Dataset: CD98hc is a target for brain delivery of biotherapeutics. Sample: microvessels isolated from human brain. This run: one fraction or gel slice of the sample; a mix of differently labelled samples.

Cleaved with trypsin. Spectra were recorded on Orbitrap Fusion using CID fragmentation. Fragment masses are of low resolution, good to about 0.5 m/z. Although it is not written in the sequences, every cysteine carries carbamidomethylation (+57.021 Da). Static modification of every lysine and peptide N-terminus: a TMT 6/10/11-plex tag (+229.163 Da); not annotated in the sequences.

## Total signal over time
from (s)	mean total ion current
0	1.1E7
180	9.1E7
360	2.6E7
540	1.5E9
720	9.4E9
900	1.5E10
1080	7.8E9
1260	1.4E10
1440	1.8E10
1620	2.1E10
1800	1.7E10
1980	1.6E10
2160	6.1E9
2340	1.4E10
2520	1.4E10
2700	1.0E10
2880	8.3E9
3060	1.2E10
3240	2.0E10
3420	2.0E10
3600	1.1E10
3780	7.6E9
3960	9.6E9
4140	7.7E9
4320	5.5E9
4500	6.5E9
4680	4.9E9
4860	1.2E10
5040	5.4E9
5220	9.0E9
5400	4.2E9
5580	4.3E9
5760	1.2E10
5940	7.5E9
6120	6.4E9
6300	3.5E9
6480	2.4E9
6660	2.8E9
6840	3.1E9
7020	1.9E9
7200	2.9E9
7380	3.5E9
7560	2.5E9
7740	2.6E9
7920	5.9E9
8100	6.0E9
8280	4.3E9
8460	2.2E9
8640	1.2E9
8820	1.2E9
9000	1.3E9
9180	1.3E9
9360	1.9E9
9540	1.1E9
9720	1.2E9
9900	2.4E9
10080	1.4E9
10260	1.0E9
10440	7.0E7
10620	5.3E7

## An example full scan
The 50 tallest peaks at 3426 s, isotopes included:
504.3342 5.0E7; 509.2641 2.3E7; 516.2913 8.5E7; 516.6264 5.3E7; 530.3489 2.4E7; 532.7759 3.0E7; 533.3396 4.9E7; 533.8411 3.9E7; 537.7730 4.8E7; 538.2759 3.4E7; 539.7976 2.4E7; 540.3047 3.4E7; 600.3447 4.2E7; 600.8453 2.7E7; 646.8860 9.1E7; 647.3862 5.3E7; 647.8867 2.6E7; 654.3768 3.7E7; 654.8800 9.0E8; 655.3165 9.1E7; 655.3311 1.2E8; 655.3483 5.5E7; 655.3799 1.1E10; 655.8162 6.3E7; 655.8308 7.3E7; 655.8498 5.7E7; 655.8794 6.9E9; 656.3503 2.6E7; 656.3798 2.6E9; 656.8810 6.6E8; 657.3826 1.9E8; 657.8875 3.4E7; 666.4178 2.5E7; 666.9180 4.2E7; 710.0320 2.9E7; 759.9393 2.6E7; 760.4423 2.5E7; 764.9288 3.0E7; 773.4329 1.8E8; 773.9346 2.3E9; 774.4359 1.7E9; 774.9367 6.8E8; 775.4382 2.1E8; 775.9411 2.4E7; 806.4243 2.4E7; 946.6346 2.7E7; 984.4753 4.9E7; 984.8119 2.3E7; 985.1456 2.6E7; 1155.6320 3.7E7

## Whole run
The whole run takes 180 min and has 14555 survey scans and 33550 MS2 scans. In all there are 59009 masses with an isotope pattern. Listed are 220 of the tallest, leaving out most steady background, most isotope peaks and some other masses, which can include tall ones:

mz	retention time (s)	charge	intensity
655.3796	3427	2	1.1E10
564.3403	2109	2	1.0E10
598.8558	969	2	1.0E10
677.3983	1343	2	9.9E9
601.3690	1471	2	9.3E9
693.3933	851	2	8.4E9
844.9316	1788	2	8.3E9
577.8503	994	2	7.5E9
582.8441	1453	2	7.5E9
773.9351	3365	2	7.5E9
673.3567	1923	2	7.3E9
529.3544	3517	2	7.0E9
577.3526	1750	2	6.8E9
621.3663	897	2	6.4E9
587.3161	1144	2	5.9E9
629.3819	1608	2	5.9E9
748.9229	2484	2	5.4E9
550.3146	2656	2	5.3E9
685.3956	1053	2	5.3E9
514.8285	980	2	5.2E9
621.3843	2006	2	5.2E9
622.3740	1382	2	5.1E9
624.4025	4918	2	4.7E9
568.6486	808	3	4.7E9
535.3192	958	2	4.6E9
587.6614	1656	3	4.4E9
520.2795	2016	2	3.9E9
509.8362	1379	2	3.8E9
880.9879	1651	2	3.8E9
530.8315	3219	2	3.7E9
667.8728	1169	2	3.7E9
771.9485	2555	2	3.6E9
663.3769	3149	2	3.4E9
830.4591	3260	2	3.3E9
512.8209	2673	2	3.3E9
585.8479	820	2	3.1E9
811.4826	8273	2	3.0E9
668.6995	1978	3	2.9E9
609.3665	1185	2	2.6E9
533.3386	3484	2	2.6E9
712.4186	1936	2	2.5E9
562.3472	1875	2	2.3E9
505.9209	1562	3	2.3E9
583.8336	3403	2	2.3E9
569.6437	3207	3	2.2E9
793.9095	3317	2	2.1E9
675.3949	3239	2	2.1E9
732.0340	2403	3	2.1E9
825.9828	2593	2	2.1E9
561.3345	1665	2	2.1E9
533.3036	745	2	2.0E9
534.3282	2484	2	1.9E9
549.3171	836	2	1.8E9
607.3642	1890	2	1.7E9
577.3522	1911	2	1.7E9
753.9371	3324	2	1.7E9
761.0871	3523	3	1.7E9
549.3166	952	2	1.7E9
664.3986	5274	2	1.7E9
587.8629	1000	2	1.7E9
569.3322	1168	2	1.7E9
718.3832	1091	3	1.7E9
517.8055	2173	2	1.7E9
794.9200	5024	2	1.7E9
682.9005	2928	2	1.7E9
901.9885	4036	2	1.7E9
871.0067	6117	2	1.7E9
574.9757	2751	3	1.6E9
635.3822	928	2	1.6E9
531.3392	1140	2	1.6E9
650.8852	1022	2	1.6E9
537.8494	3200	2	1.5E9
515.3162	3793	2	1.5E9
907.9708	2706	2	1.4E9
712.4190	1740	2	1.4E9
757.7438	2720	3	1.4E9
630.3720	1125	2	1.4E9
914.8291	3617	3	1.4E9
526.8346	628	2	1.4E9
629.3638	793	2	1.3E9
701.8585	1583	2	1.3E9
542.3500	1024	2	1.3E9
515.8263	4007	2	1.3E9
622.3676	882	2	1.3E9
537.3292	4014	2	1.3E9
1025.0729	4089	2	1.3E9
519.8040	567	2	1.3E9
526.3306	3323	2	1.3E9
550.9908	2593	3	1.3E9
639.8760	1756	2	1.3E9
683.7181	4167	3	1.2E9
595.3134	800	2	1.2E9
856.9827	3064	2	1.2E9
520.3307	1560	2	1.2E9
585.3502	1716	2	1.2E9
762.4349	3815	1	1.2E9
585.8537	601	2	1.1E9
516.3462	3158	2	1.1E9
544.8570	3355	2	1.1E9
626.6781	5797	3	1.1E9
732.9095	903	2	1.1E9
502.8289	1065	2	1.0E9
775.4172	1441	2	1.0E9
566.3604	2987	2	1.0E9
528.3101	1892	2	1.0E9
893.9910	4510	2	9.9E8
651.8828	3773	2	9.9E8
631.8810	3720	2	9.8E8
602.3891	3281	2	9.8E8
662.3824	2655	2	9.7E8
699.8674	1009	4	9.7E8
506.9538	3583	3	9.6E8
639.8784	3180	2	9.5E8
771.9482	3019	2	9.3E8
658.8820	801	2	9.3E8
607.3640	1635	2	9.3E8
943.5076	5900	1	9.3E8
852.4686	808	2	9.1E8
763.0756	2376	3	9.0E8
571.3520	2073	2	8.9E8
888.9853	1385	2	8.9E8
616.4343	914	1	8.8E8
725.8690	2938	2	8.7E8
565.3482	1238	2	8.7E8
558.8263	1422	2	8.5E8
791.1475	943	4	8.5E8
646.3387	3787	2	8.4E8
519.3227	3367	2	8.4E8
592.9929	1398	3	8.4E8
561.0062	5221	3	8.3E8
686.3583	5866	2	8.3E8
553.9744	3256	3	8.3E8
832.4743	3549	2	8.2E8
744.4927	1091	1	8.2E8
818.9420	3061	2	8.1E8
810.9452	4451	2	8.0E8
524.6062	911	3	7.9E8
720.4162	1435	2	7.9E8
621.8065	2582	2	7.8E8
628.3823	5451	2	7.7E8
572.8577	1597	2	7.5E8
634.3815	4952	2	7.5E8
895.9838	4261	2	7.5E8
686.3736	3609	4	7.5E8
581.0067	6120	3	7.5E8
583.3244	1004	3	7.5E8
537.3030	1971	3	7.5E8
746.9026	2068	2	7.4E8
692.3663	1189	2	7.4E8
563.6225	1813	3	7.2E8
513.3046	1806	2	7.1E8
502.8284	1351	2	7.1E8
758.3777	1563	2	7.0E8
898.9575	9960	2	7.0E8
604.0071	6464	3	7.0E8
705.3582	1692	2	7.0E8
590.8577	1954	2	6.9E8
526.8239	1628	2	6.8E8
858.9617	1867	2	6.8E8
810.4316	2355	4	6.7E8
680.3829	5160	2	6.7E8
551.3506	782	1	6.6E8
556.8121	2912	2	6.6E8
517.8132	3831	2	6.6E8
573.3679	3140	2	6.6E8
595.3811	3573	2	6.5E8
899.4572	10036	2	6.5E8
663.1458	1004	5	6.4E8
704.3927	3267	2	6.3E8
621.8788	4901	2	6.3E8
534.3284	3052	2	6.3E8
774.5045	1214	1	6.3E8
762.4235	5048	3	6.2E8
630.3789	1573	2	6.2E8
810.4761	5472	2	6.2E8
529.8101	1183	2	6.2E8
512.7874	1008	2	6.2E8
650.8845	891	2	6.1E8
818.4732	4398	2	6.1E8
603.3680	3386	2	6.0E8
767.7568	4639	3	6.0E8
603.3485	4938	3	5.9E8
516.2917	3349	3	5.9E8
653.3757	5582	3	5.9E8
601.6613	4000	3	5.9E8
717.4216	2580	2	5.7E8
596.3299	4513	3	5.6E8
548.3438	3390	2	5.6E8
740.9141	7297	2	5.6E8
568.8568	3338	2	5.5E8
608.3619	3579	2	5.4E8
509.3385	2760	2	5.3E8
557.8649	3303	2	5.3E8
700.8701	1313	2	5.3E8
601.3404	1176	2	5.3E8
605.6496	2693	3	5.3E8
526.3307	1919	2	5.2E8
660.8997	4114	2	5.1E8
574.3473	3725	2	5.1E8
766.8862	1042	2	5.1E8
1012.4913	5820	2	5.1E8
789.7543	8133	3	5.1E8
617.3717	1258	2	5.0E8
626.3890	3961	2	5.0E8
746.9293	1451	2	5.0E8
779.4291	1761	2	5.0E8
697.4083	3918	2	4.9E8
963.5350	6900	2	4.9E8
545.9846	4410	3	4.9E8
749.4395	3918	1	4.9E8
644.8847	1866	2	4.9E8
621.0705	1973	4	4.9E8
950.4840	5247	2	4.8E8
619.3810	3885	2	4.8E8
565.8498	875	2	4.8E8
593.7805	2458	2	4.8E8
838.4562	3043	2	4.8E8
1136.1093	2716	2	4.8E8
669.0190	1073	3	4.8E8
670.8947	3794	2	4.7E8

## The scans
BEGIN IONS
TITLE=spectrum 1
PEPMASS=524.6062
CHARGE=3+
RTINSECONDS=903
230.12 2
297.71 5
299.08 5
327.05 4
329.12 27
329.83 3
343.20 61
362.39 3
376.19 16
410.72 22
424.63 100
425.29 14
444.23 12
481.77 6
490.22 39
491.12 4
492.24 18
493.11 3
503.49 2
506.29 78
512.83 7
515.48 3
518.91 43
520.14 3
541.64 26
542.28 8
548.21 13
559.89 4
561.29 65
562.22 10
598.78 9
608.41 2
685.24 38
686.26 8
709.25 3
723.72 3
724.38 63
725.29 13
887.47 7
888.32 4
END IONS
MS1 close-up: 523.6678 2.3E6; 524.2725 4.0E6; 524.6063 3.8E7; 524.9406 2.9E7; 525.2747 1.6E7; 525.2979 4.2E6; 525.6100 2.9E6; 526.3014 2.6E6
Call: GTCHYYANK [0.99]
Peak assignments:
343.20  b4(2+)
376.19  y1
424.63  b5(2+)
444.23  y5(2+)
490.22  y2
491.12  y2 M+1
506.29  b6(2+)
512.83  y6(2+)
518.91  prec-18(3+)
541.64  b7(2+)
548.21  b3
561.29  y3
562.22  y3 M+1
598.78  b8(2+)
685.24  b4
686.26  b4 M+1
724.38  y4
725.29  y4 M+1
887.47  y5
888.32  y5 M+1

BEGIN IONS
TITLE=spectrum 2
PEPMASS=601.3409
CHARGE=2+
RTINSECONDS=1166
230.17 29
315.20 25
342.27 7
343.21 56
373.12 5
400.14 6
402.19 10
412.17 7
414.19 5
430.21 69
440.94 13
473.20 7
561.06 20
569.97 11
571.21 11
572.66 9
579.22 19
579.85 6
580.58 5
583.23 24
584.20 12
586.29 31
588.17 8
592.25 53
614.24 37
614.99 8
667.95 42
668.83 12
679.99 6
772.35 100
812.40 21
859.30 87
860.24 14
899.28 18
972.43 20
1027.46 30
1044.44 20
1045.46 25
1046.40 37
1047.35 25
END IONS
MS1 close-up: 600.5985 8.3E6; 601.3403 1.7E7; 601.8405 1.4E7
Call: LSPSPTSQR [0.99]
Peak assignments:
315.20  a1
343.21  b1
373.12  y3-17
402.19  a2
412.17  b2-18
430.21  b2
473.20  y4-18
571.21  y5-17
588.17  y5
592.25  prec-18(2+)
614.24  b4
772.35  y7
812.40  b6
859.30  y8
860.24  y8 M+1
899.28  b7
1027.46  b8

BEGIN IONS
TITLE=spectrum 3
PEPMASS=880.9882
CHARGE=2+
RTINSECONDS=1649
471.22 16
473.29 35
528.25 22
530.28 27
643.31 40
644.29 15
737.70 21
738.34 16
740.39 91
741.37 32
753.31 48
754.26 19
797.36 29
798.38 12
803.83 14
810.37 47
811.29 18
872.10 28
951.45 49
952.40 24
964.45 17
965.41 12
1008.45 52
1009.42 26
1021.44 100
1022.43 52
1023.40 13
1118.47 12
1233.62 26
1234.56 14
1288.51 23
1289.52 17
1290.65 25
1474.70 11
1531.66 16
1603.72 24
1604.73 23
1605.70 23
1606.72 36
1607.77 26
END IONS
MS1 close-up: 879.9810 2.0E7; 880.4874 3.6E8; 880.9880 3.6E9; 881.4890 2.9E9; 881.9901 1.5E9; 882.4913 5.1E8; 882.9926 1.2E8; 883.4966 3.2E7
Call: GPSGPQGPGGPP[Oxidation]GPK [0.90]
Peak assignments:
471.22  b3
473.29  y2
528.25  b4
530.28  y3
643.31  y4
644.29  y4 M+1
738.34  y14(2+)
740.39  y5
741.37  y5 M+1
753.31  b6
754.26  b6 M+1
797.36  y6
798.38  y6 M+1
810.37  b7
811.29  b7 M+1
872.10  prec-18(2+)
951.45  y8
952.40  y8 M+1
964.45  b9
965.41  b9 M+1
1008.45  y9
1009.42  y9 M+1
1021.44  b10
1022.43  b10 M+1
1118.47  b11
1233.62  y11
1234.56  y11 M+1
1288.51  b13
1289.52  b13 M+1
1290.65  y12
1474.70  y14

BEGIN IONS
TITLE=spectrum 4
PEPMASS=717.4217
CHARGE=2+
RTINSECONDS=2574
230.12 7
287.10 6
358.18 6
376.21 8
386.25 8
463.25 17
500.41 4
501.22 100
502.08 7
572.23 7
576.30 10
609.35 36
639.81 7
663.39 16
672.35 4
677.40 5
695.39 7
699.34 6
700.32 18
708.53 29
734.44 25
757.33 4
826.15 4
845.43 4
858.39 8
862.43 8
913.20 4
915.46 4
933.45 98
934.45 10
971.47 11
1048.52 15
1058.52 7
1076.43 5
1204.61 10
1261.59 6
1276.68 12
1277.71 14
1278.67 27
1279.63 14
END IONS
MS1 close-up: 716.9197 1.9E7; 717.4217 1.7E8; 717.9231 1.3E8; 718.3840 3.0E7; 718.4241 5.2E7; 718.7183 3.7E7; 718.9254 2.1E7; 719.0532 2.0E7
Call: GVDAQGTLSK [0.99]
Peak assignments:
287.10  b1
376.21  y1
386.25  b2
463.25  y2
501.22  b3
502.08  b3 M+1
572.23  b4
576.30  y3
672.35  a5
677.40  y4
700.32  b5
708.53  prec-18(2+)
734.44  y5
757.33  b6
845.43  y6-17
858.39  b7
862.43  y6
915.46  y7-18
933.45  y7
934.45  y7 M+1
971.47  b8
1048.52  y8
1058.52  b9

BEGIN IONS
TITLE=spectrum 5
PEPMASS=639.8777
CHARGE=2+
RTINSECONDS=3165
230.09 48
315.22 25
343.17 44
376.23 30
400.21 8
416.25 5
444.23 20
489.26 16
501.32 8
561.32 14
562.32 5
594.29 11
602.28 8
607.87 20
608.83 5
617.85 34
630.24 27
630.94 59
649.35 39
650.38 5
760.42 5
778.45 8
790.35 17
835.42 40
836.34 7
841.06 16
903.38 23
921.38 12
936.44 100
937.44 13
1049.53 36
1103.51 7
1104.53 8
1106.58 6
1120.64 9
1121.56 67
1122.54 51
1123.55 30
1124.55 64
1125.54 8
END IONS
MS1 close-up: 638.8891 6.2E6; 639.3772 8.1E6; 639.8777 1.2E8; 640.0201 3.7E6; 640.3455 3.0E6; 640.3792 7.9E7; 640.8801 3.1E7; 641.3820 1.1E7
Call: LTGECLK [0.99]
Peak assignments:
315.22  a1
343.17  b1
376.23  y1
416.25  a2
444.23  b2
489.26  y2
501.32  b3
602.28  a4
630.24  b4
630.94  prec-18(2+)
649.35  y3
650.38  y3 M+1
760.42  y4-18
778.45  y4
790.35  b5
835.42  y5
836.34  y5 M+1
903.38  b6
936.44  y6
937.44  y6 M+1

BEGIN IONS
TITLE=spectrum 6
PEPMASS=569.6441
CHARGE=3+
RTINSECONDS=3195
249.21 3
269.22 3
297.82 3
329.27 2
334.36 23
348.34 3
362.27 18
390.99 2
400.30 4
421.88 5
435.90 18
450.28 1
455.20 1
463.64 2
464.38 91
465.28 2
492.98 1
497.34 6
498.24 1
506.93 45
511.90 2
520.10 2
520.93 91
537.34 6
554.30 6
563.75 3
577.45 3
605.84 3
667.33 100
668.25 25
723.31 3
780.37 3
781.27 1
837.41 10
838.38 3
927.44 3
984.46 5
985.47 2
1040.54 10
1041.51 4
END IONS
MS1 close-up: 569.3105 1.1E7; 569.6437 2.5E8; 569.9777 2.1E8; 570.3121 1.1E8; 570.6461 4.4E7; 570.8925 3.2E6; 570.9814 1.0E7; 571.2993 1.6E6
Call: GLHGEFGLP[Oxidation]GPAGPR [0.90]
Peak assignments:
249.21  y5(2+)
269.22  b3(2+)
297.82  b4(2+)
329.27  y3
334.36  y7(2+)
362.27  b5(2+)
390.99  y8(2+)
435.90  b6(2+)
464.38  b7(2+)
497.34  y5
498.24  y5 M+1
511.90  b8-18(2+)
520.93  b8(2+)
537.34  b3
554.30  y6
563.75  prec-18(3+)
605.84  b10(2+)
667.33  y7
668.25  y7 M+1
723.31  b5
780.37  y8
781.27  y8 M+1
837.41  y9
838.38  y9 M+1
927.44  b7
984.46  y10
985.47  y10 M+1
1040.54  b8
1041.51  b8 M+1

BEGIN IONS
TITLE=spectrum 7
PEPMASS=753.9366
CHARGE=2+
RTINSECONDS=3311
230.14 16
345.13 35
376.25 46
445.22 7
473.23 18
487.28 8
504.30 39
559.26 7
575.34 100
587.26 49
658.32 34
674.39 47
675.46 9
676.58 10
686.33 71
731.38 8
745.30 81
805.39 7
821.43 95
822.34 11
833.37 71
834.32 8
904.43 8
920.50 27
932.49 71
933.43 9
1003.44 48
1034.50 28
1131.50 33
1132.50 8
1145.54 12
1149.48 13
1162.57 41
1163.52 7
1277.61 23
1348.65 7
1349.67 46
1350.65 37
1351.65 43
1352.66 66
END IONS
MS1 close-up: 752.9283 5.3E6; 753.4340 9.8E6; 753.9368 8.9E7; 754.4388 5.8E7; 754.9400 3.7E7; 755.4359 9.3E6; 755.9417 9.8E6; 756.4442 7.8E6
Call: DQNVFVAQK [0.99]
Peak assignments:
345.13  b1
376.25  y1
445.22  a2
473.23  b2
487.28  y2-17
504.30  y2
559.26  a3
575.34  y3
587.26  b3
674.39  y4
675.46  y4 M+1
686.33  b4
745.30  prec-18(2+)
805.39  a5
821.43  y5
822.34  y5 M+1
833.37  b5
834.32  b5 M+1
904.43  a6
920.50  y6
932.49  b6
933.43  b6 M+1
1003.44  b7
1034.50  y7
1131.50  b8
1132.50  b8 M+1
1145.54  y8-17
1162.57  y8
1163.52  y8 M+1

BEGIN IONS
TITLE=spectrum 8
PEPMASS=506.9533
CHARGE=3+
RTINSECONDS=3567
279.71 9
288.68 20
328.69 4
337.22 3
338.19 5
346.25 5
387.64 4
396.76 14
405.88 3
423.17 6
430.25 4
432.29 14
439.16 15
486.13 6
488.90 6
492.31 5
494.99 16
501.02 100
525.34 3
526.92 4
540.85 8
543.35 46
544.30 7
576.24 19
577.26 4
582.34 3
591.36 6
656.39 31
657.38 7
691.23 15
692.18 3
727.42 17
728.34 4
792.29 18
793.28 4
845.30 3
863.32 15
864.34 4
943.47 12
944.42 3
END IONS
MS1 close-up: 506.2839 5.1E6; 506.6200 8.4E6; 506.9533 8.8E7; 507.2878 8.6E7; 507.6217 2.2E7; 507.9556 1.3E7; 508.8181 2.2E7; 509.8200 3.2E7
Call: LSIIATDHTYR [0.99]
Peak assignments:
288.68  y4(2+) or y7(3+)
338.19  y2
346.25  y5(2+)
387.64  y6-18(2+)
396.76  y6(2+)
423.17  y7-18(2+)
430.25  b2
432.29  y7(2+)
439.16  y3
488.90  y8(2+)
501.02  prec-18(3+)
525.34  b3-18
540.85  b8(2+)
543.35  b3
544.30  b3 M+1
576.24  y4
577.26  y4 M+1
582.34  b9-18(2+)
591.36  b9(2+)
656.39  b4
657.38  b4 M+1
691.23  y5
692.18  y5 M+1
727.42  b5
728.34  b5 M+1
792.29  y6
793.28  y6 M+1
845.30  y7-18
863.32  y7
864.34  y7 M+1
943.47  b7
944.42  b7 M+1

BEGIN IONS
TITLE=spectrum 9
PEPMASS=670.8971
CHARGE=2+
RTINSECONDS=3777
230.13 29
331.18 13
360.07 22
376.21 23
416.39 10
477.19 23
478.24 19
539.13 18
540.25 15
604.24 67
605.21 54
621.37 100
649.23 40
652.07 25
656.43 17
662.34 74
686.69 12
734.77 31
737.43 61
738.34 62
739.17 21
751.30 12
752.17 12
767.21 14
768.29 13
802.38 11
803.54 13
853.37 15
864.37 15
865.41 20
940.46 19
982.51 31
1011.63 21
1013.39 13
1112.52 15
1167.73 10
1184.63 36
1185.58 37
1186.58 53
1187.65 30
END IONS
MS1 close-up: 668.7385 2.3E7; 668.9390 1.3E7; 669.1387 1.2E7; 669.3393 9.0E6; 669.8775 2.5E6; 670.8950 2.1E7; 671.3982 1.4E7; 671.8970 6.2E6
Call: TASDFITK [0.99]
Peak assignments:
331.18  b1
376.21  y1
477.19  y2
604.24  b4
737.43  y4
751.30  b5
864.37  b6

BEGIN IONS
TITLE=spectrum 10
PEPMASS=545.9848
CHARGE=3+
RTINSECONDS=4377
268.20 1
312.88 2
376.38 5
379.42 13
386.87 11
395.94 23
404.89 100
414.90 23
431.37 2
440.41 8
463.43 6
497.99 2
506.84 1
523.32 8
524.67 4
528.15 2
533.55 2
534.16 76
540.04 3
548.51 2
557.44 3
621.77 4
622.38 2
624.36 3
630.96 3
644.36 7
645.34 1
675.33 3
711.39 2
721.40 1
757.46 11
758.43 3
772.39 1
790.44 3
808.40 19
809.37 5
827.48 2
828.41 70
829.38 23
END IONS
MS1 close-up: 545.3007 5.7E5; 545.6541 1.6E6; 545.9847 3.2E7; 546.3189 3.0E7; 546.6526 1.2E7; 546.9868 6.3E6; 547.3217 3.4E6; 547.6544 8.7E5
Call: EITALAPSTM[Oxidation]K [0.99]
Peak assignments:
376.38  y1
379.42  b5(2+)
395.94  y5-18(2+)
404.89  y5(2+)
414.90  b6(2+)
431.37  y6-18(2+)
440.41  y6(2+)
463.43  b7(2+)
523.32  y2
557.44  b9(2+)
624.36  y3
644.36  b4
645.34  b4 M+1
711.39  y4
757.46  b5
758.43  b5 M+1
790.44  y5-18
808.40  y5
809.37  y5 M+1
828.41  b6
829.38  b6 M+1

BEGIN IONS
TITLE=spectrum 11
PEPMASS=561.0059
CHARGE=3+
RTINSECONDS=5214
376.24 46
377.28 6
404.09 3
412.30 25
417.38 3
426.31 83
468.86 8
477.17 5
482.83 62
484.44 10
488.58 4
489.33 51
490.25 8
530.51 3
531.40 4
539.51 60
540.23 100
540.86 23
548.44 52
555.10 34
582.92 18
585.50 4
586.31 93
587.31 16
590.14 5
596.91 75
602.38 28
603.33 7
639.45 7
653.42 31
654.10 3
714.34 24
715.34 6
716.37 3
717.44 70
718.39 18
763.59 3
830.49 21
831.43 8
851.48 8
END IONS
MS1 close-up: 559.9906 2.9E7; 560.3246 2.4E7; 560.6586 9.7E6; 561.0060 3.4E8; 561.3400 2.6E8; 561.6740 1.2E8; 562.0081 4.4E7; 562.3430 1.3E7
Call: QLDQHLDLLK [0.99]
Peak assignments:
376.24  y1
377.28  y1 M+1
426.31  b5(2+)
482.83  b6(2+)
484.44  y6(2+)
489.33  y2
490.25  y2 M+1
531.40  b7-18(2+)
540.23  b7(2+)
548.44  y7(2+)
555.10  prec-18(3+)
586.31  b3
587.31  b3 M+1
596.91  b8(2+)
602.38  y3
603.33  y3 M+1
653.42  b9(2+)
714.34  b4
715.34  b4 M+1
717.44  y4
718.39  y4 M+1
830.49  y5
831.43  y5 M+1
851.48  b5

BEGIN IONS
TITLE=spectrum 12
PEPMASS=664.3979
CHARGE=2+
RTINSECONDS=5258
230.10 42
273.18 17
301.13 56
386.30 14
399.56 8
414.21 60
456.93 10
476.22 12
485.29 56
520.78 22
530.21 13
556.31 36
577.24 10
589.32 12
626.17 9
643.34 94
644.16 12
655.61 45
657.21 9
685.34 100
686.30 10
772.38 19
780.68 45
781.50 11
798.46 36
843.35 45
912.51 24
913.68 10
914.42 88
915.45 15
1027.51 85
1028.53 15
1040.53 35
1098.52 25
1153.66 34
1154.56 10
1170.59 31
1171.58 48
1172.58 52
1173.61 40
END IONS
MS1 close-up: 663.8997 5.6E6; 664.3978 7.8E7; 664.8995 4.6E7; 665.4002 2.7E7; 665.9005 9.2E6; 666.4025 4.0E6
Call: ALAAELNQLR [0.99]
Peak assignments:
273.18  a1
301.13  b1
386.30  a2
414.21  b2
485.29  b3
530.21  y4
556.31  b4
643.34  y5
644.16  y5 M+1
655.61  prec-18(2+)
685.34  b5
686.30  b5 M+1
772.38  y6
798.46  b6
843.35  y7
912.51  b7
913.68  b7 M+1
914.42  y8
915.45  y8 M+1
1027.51  y9
1028.53  y9 M+1
1040.53  b8
1153.66  b9
1154.56  b9 M+1

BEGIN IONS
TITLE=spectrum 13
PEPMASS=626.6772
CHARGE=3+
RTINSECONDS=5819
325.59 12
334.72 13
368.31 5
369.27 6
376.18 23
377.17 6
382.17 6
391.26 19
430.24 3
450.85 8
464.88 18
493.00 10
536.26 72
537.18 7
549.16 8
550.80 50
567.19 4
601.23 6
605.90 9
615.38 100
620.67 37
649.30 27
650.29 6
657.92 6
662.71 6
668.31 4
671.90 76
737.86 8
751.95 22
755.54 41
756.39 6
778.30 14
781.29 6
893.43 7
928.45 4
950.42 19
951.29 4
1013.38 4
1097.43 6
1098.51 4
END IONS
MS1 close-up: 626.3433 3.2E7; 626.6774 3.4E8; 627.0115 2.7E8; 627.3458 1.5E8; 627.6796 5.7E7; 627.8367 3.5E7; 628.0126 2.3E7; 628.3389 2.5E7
Call: SLHTLFGDELCK [0.99]
Peak assignments:
325.59  y3(2+) or b4-18(2+)
334.72  b4(2+)
376.18  y1
377.17  y1 M+1
391.26  b5(2+)
430.24  b2
464.88  b6(2+)
493.00  b7(2+)
536.26  y2
537.18  y2 M+1
550.80  b8(2+)
567.19  b3
605.90  y8(2+)
615.38  b9(2+)
620.67  prec-18(3+)
649.30  y3
668.31  b4
671.90  b10(2+)
751.95  b11(2+)
778.30  y4
893.43  y5
928.45  b6
950.42  y6
951.29  y6 M+1
1097.43  y7
1098.51  y7 M+1

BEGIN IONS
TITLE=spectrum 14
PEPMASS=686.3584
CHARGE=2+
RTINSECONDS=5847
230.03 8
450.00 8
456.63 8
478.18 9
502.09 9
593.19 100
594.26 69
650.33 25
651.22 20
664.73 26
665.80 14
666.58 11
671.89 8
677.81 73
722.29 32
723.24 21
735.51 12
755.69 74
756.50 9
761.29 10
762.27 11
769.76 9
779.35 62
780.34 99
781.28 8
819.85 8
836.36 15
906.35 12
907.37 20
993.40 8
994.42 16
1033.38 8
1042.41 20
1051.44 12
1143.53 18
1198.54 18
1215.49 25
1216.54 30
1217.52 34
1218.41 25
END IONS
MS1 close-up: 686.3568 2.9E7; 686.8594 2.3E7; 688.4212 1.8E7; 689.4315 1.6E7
Call: TFDEIASGFR [0.99]
Peak assignments:
478.18  b2
593.19  b3
650.33  y6
722.29  b4
761.29  y7-18
762.27  y7-17
779.35  y7
906.35  b6
993.40  b7
1033.38  b8-17

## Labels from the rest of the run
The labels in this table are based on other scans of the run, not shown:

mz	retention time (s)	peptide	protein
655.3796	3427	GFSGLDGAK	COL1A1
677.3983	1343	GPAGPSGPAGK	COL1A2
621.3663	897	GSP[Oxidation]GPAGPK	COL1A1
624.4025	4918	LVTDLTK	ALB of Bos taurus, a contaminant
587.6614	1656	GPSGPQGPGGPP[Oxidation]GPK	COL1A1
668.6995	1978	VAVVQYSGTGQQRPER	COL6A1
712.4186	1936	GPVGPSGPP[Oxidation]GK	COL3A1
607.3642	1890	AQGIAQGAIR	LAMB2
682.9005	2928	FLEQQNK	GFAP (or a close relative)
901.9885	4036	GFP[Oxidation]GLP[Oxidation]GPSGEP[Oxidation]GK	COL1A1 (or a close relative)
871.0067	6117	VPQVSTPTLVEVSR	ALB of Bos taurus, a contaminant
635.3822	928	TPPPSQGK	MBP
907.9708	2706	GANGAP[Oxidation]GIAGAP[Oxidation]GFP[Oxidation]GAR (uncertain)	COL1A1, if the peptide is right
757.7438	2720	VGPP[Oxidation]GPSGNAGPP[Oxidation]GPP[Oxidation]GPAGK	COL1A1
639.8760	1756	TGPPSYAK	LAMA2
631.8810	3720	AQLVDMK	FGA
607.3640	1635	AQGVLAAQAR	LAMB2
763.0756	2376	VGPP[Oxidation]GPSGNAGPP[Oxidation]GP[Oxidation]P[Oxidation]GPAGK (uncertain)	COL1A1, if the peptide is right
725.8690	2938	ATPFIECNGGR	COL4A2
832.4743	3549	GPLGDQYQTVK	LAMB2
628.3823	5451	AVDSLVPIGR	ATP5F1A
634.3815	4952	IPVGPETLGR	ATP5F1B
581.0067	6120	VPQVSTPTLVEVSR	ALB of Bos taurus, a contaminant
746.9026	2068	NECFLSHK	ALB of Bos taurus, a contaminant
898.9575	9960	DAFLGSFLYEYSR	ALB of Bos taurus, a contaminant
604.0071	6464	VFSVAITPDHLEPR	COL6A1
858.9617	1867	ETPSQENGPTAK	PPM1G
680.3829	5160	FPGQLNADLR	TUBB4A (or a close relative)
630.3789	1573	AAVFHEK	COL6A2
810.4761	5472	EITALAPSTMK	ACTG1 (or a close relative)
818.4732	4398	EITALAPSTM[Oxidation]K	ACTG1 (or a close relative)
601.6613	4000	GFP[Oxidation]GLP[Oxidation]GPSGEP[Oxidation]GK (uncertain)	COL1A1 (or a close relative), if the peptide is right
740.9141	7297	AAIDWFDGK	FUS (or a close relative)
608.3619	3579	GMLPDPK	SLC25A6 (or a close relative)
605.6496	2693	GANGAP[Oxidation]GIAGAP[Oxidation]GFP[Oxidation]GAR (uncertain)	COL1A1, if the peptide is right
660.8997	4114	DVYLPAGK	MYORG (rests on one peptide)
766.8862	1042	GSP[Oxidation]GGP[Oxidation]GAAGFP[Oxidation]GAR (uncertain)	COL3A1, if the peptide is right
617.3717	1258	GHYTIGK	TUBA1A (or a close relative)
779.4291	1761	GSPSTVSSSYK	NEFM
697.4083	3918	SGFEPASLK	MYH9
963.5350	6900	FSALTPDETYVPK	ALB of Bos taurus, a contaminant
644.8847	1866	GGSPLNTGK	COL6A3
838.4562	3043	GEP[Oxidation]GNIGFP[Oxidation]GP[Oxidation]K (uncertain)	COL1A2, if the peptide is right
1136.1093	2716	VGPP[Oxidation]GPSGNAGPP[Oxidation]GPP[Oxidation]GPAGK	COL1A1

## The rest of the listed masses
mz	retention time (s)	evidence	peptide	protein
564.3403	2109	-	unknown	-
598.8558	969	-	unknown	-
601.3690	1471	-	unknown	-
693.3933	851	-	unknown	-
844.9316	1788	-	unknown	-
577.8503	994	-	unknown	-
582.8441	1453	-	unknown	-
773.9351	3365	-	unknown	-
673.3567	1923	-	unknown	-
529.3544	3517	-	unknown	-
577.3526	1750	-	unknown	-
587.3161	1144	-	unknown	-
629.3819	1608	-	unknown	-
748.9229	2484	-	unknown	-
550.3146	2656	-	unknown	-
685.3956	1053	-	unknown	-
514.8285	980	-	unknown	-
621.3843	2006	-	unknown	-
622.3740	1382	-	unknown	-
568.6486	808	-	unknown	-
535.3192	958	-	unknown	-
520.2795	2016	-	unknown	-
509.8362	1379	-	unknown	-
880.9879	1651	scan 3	GPSGPQGPGGPP[Oxidation]GPK	COL1A1
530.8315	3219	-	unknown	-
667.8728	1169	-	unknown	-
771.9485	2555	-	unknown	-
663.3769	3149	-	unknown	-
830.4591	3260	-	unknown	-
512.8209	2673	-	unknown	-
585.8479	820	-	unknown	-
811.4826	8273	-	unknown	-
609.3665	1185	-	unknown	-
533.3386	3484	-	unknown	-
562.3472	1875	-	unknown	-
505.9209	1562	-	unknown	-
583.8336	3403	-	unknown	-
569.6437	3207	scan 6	GLHGEFGLP[Oxidation]GPAGPR	COL1A2
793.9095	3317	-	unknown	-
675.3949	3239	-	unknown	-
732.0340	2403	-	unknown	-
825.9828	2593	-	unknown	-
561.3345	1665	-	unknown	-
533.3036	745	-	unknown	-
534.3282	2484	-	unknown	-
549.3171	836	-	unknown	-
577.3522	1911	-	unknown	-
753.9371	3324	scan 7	DQNVFVAQK	COL6A3
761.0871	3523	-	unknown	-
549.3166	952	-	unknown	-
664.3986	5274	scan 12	ALAAELNQLR	GFAP
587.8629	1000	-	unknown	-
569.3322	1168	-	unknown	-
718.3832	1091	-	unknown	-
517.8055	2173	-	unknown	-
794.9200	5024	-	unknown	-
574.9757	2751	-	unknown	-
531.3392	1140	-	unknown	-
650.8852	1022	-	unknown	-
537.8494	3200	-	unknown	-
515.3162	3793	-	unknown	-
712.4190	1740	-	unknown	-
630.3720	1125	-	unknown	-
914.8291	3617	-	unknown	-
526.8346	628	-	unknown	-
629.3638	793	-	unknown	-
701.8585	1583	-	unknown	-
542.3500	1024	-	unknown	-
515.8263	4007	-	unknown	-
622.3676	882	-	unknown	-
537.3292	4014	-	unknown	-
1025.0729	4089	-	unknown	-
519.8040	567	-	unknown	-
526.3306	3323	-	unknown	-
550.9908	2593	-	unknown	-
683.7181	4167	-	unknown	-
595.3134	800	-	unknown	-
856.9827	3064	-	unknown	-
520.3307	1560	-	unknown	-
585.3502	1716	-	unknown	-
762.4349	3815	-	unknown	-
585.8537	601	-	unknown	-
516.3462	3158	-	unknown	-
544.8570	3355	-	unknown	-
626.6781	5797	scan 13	SLHTLFGDELCK	ALB of Bos taurus, a contaminant
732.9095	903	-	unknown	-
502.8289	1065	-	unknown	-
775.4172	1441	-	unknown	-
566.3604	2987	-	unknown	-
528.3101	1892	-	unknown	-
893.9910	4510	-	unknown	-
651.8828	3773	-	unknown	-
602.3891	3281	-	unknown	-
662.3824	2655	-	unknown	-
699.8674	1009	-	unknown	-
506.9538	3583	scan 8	LSIIATDHTYR	COL6A1
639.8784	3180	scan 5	LTGECLK	LAMC1
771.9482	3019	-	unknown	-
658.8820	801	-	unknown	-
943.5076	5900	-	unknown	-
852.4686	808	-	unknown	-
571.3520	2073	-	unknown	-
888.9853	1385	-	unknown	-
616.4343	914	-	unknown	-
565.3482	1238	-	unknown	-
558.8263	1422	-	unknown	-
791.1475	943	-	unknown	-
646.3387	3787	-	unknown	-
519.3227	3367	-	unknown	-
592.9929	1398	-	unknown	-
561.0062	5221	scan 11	QLDQHLDLLK	LAMB2
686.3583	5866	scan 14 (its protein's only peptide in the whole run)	TFDEIASGFR	SLC2A1 (rests on one peptide)
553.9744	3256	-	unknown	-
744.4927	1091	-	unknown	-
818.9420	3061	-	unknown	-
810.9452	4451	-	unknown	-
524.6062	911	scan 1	GTCHYYANK	COL4A2
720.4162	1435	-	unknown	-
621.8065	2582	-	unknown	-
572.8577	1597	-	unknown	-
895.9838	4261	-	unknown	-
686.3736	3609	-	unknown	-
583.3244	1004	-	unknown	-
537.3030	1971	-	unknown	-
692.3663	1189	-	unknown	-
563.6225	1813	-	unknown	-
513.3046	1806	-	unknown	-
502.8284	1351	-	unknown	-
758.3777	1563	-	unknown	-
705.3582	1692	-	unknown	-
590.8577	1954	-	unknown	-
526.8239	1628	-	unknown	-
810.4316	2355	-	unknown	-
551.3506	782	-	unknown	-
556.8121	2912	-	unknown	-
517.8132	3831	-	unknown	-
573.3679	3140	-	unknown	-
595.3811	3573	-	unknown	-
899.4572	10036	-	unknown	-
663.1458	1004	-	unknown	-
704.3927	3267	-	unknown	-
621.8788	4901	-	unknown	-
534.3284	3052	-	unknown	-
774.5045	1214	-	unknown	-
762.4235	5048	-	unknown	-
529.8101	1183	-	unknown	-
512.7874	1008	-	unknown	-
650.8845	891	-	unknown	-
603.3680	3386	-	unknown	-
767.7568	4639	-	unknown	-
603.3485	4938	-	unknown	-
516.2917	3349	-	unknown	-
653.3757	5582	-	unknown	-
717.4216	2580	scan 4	GVDAQGTLSK	MBP
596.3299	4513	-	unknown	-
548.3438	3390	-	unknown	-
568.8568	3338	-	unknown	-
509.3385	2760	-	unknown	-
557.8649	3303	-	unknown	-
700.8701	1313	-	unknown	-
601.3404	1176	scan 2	LSPSPTSQR	LMNA
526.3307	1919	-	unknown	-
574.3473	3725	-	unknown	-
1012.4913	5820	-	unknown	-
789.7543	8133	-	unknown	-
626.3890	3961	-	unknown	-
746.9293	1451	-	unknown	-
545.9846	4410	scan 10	EITALAPSTM[Oxidation]K	ACTG1 (or a close relative)
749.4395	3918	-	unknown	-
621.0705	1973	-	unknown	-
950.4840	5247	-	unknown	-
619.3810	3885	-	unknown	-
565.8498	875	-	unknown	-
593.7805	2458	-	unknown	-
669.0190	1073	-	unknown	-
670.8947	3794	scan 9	TASDFITK	GSN

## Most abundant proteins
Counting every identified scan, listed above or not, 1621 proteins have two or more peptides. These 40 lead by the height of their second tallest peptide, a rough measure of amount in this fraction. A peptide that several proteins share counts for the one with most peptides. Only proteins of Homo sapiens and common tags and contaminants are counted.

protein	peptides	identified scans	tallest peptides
Collagen alpha-1(I) chain (COL1A1, P02452)	26	93	1.1E10 6.4E9 4.4E9
Albumin (ALB, P02769, Bos taurus), a common contaminant	80	360	4.7E9 3.9E9 3.1E9
Collagen alpha-2(I) chain (COL1A2, P08123)	28	61	9.9E9 2.2E9 4.8E8
Glial fibrillary acidic protein (GFAP, P14136)	17	43	1.7E9 1.7E9 4.5E8
Myelin basic protein (MBP, P02686)	11	21	1.6E9 1.2E9 6.7E8
Fibrinogen alpha chain (FGA, P02671)	15	33	9.8E8 9.7E8 2.7E8
Collagen alpha-1(VI) chain (COL6A1, P12109)	18	46	2.9E9 9.6E8 7.0E8
Laminin subunit beta-2 (LAMB2, P55268)	39	77	1.7E9 9.3E8 8.3E8
Collagen alpha-2(IV) chain (COL4A2, P08572)	28	55	8.7E8 7.9E8 3.9E8
Tubulin alpha-1A chain (TUBA1A, Q71U36) (or a close relative)	37	80	4.3E9 7.4E8 5.0E8
Actin, cytoplasmic 2 (ACTG1, P63261)	27	134	2.1E9 7.2E8 6.2E8
Tubulin beta-4A chain (TUBB4A, P04350)	23	53	1.4E9 6.7E8 1.5E8
Laminin subunit gamma-1 (LAMC1, P11047)	27	61	9.5E8 6.3E8 1.9E8
Collagen alpha-1(III) chain (COL3A1, P02461)	16	37	2.5E9 5.1E8 4.8E8
Histone H1.4 (H1-4, P10412)	6	7	7.6E8 5.1E8 5.8E7
Collagen alpha-3(VI) chain (COL6A3, P12111)	46	116	1.7E9 4.9E8 2.8E8
Myosin-9 (MYH9, P35579)	44	79	9.3E8 4.9E8 4.6E8
Gelsolin (GSN, P06396)	19	40	4.7E8 4.4E8 3.4E8
Ubiquitin-ribosomal protein eL40 fusion protein (UBA52, P62987) (or a close relative)	2	3	8.4E8 4.4E8
Fibrillin-1 (FBN1, P35555)	29	42	4.3E8 4.1E8 2.1E8
ATP synthase F(1) complex subunit alpha, mitochondrial (ATP5F1A, P25705)	11	20	7.7E8 4.0E8 1.4E8
Neurofilament medium polypeptide (NEFM, P07197)	9	14	5.0E8 4.0E8 3.9E8
ATP synthase F(1) complex subunit beta, mitochondrial (ATP5F1B, P06576)	14	24	7.5E8 3.9E8 2.9E8
Laminin subunit alpha-2 (LAMA2, P24043)	62	103	1.3E9 3.8E8 3.4E8
Prelamin-A/C (LMNA, P02545)	19	26	5.3E8 3.8E8 8.5E7
Solute carrier family 25 member 3 (SLC25A3, Q00325)	5	10	4.4E8 3.0E8 9.4E7
Fibrinogen gamma chain (FGG, P02679)	20	47	3.5E8 2.8E8 2.3E8
Fibronectin (FN1, P02751)	34	50	2.8E8 2.7E8 1.8E8
Nidogen-1 (NID1, P14543)	20	34	4.1E8 2.7E8 2.0E8
Fibrinogen beta chain (FGB, P02675)	22	42	3.9E8 2.6E8 1.7E8
Elongation factor 1-alpha 1 (EEF1A1, P68104) (or a close relative)	12	19	3.1E8 2.6E8 1.3E8
Basement membrane-specific heparan sulfate proteoglycan core protein (HSPG2, P98160)	75	138	4.7E8 2.5E8 2.4E8
Histone H4 (H4C1, P62805)	6	14	3.9E8 2.5E8 6.0E7
Protein disulfide-isomerase A3 (PDIA3, P30101)	10	16	3.4E8 2.3E8 9.8E7
Histone H2B type 1-J (H2BC11, P06899) (or a close relative)	7	13	9.7E8 2.3E8 1.0E8
2',3'-cyclic-nucleotide 3'-phosphodiesterase (CNP, P09543)	7	11	4.4E8 2.1E8 1.1E8
Laminin subunit alpha-5 (LAMA5, O15230)	34	54	3.1E8 2.0E8 8.3E7
Endoplasmin (HSP90B1, P14625)	14	22	2.8E8 2.0E8 9.3E7
Heterogeneous nuclear ribonucleoproteins A2/B1 (HNRNPA2B1, P22626)	8	15	3.0E8 2.0E8 2.0E8
Triosephosphate isomerase (TPI1, P60174)	7	14	2.9E8 2.0E8 3.6E7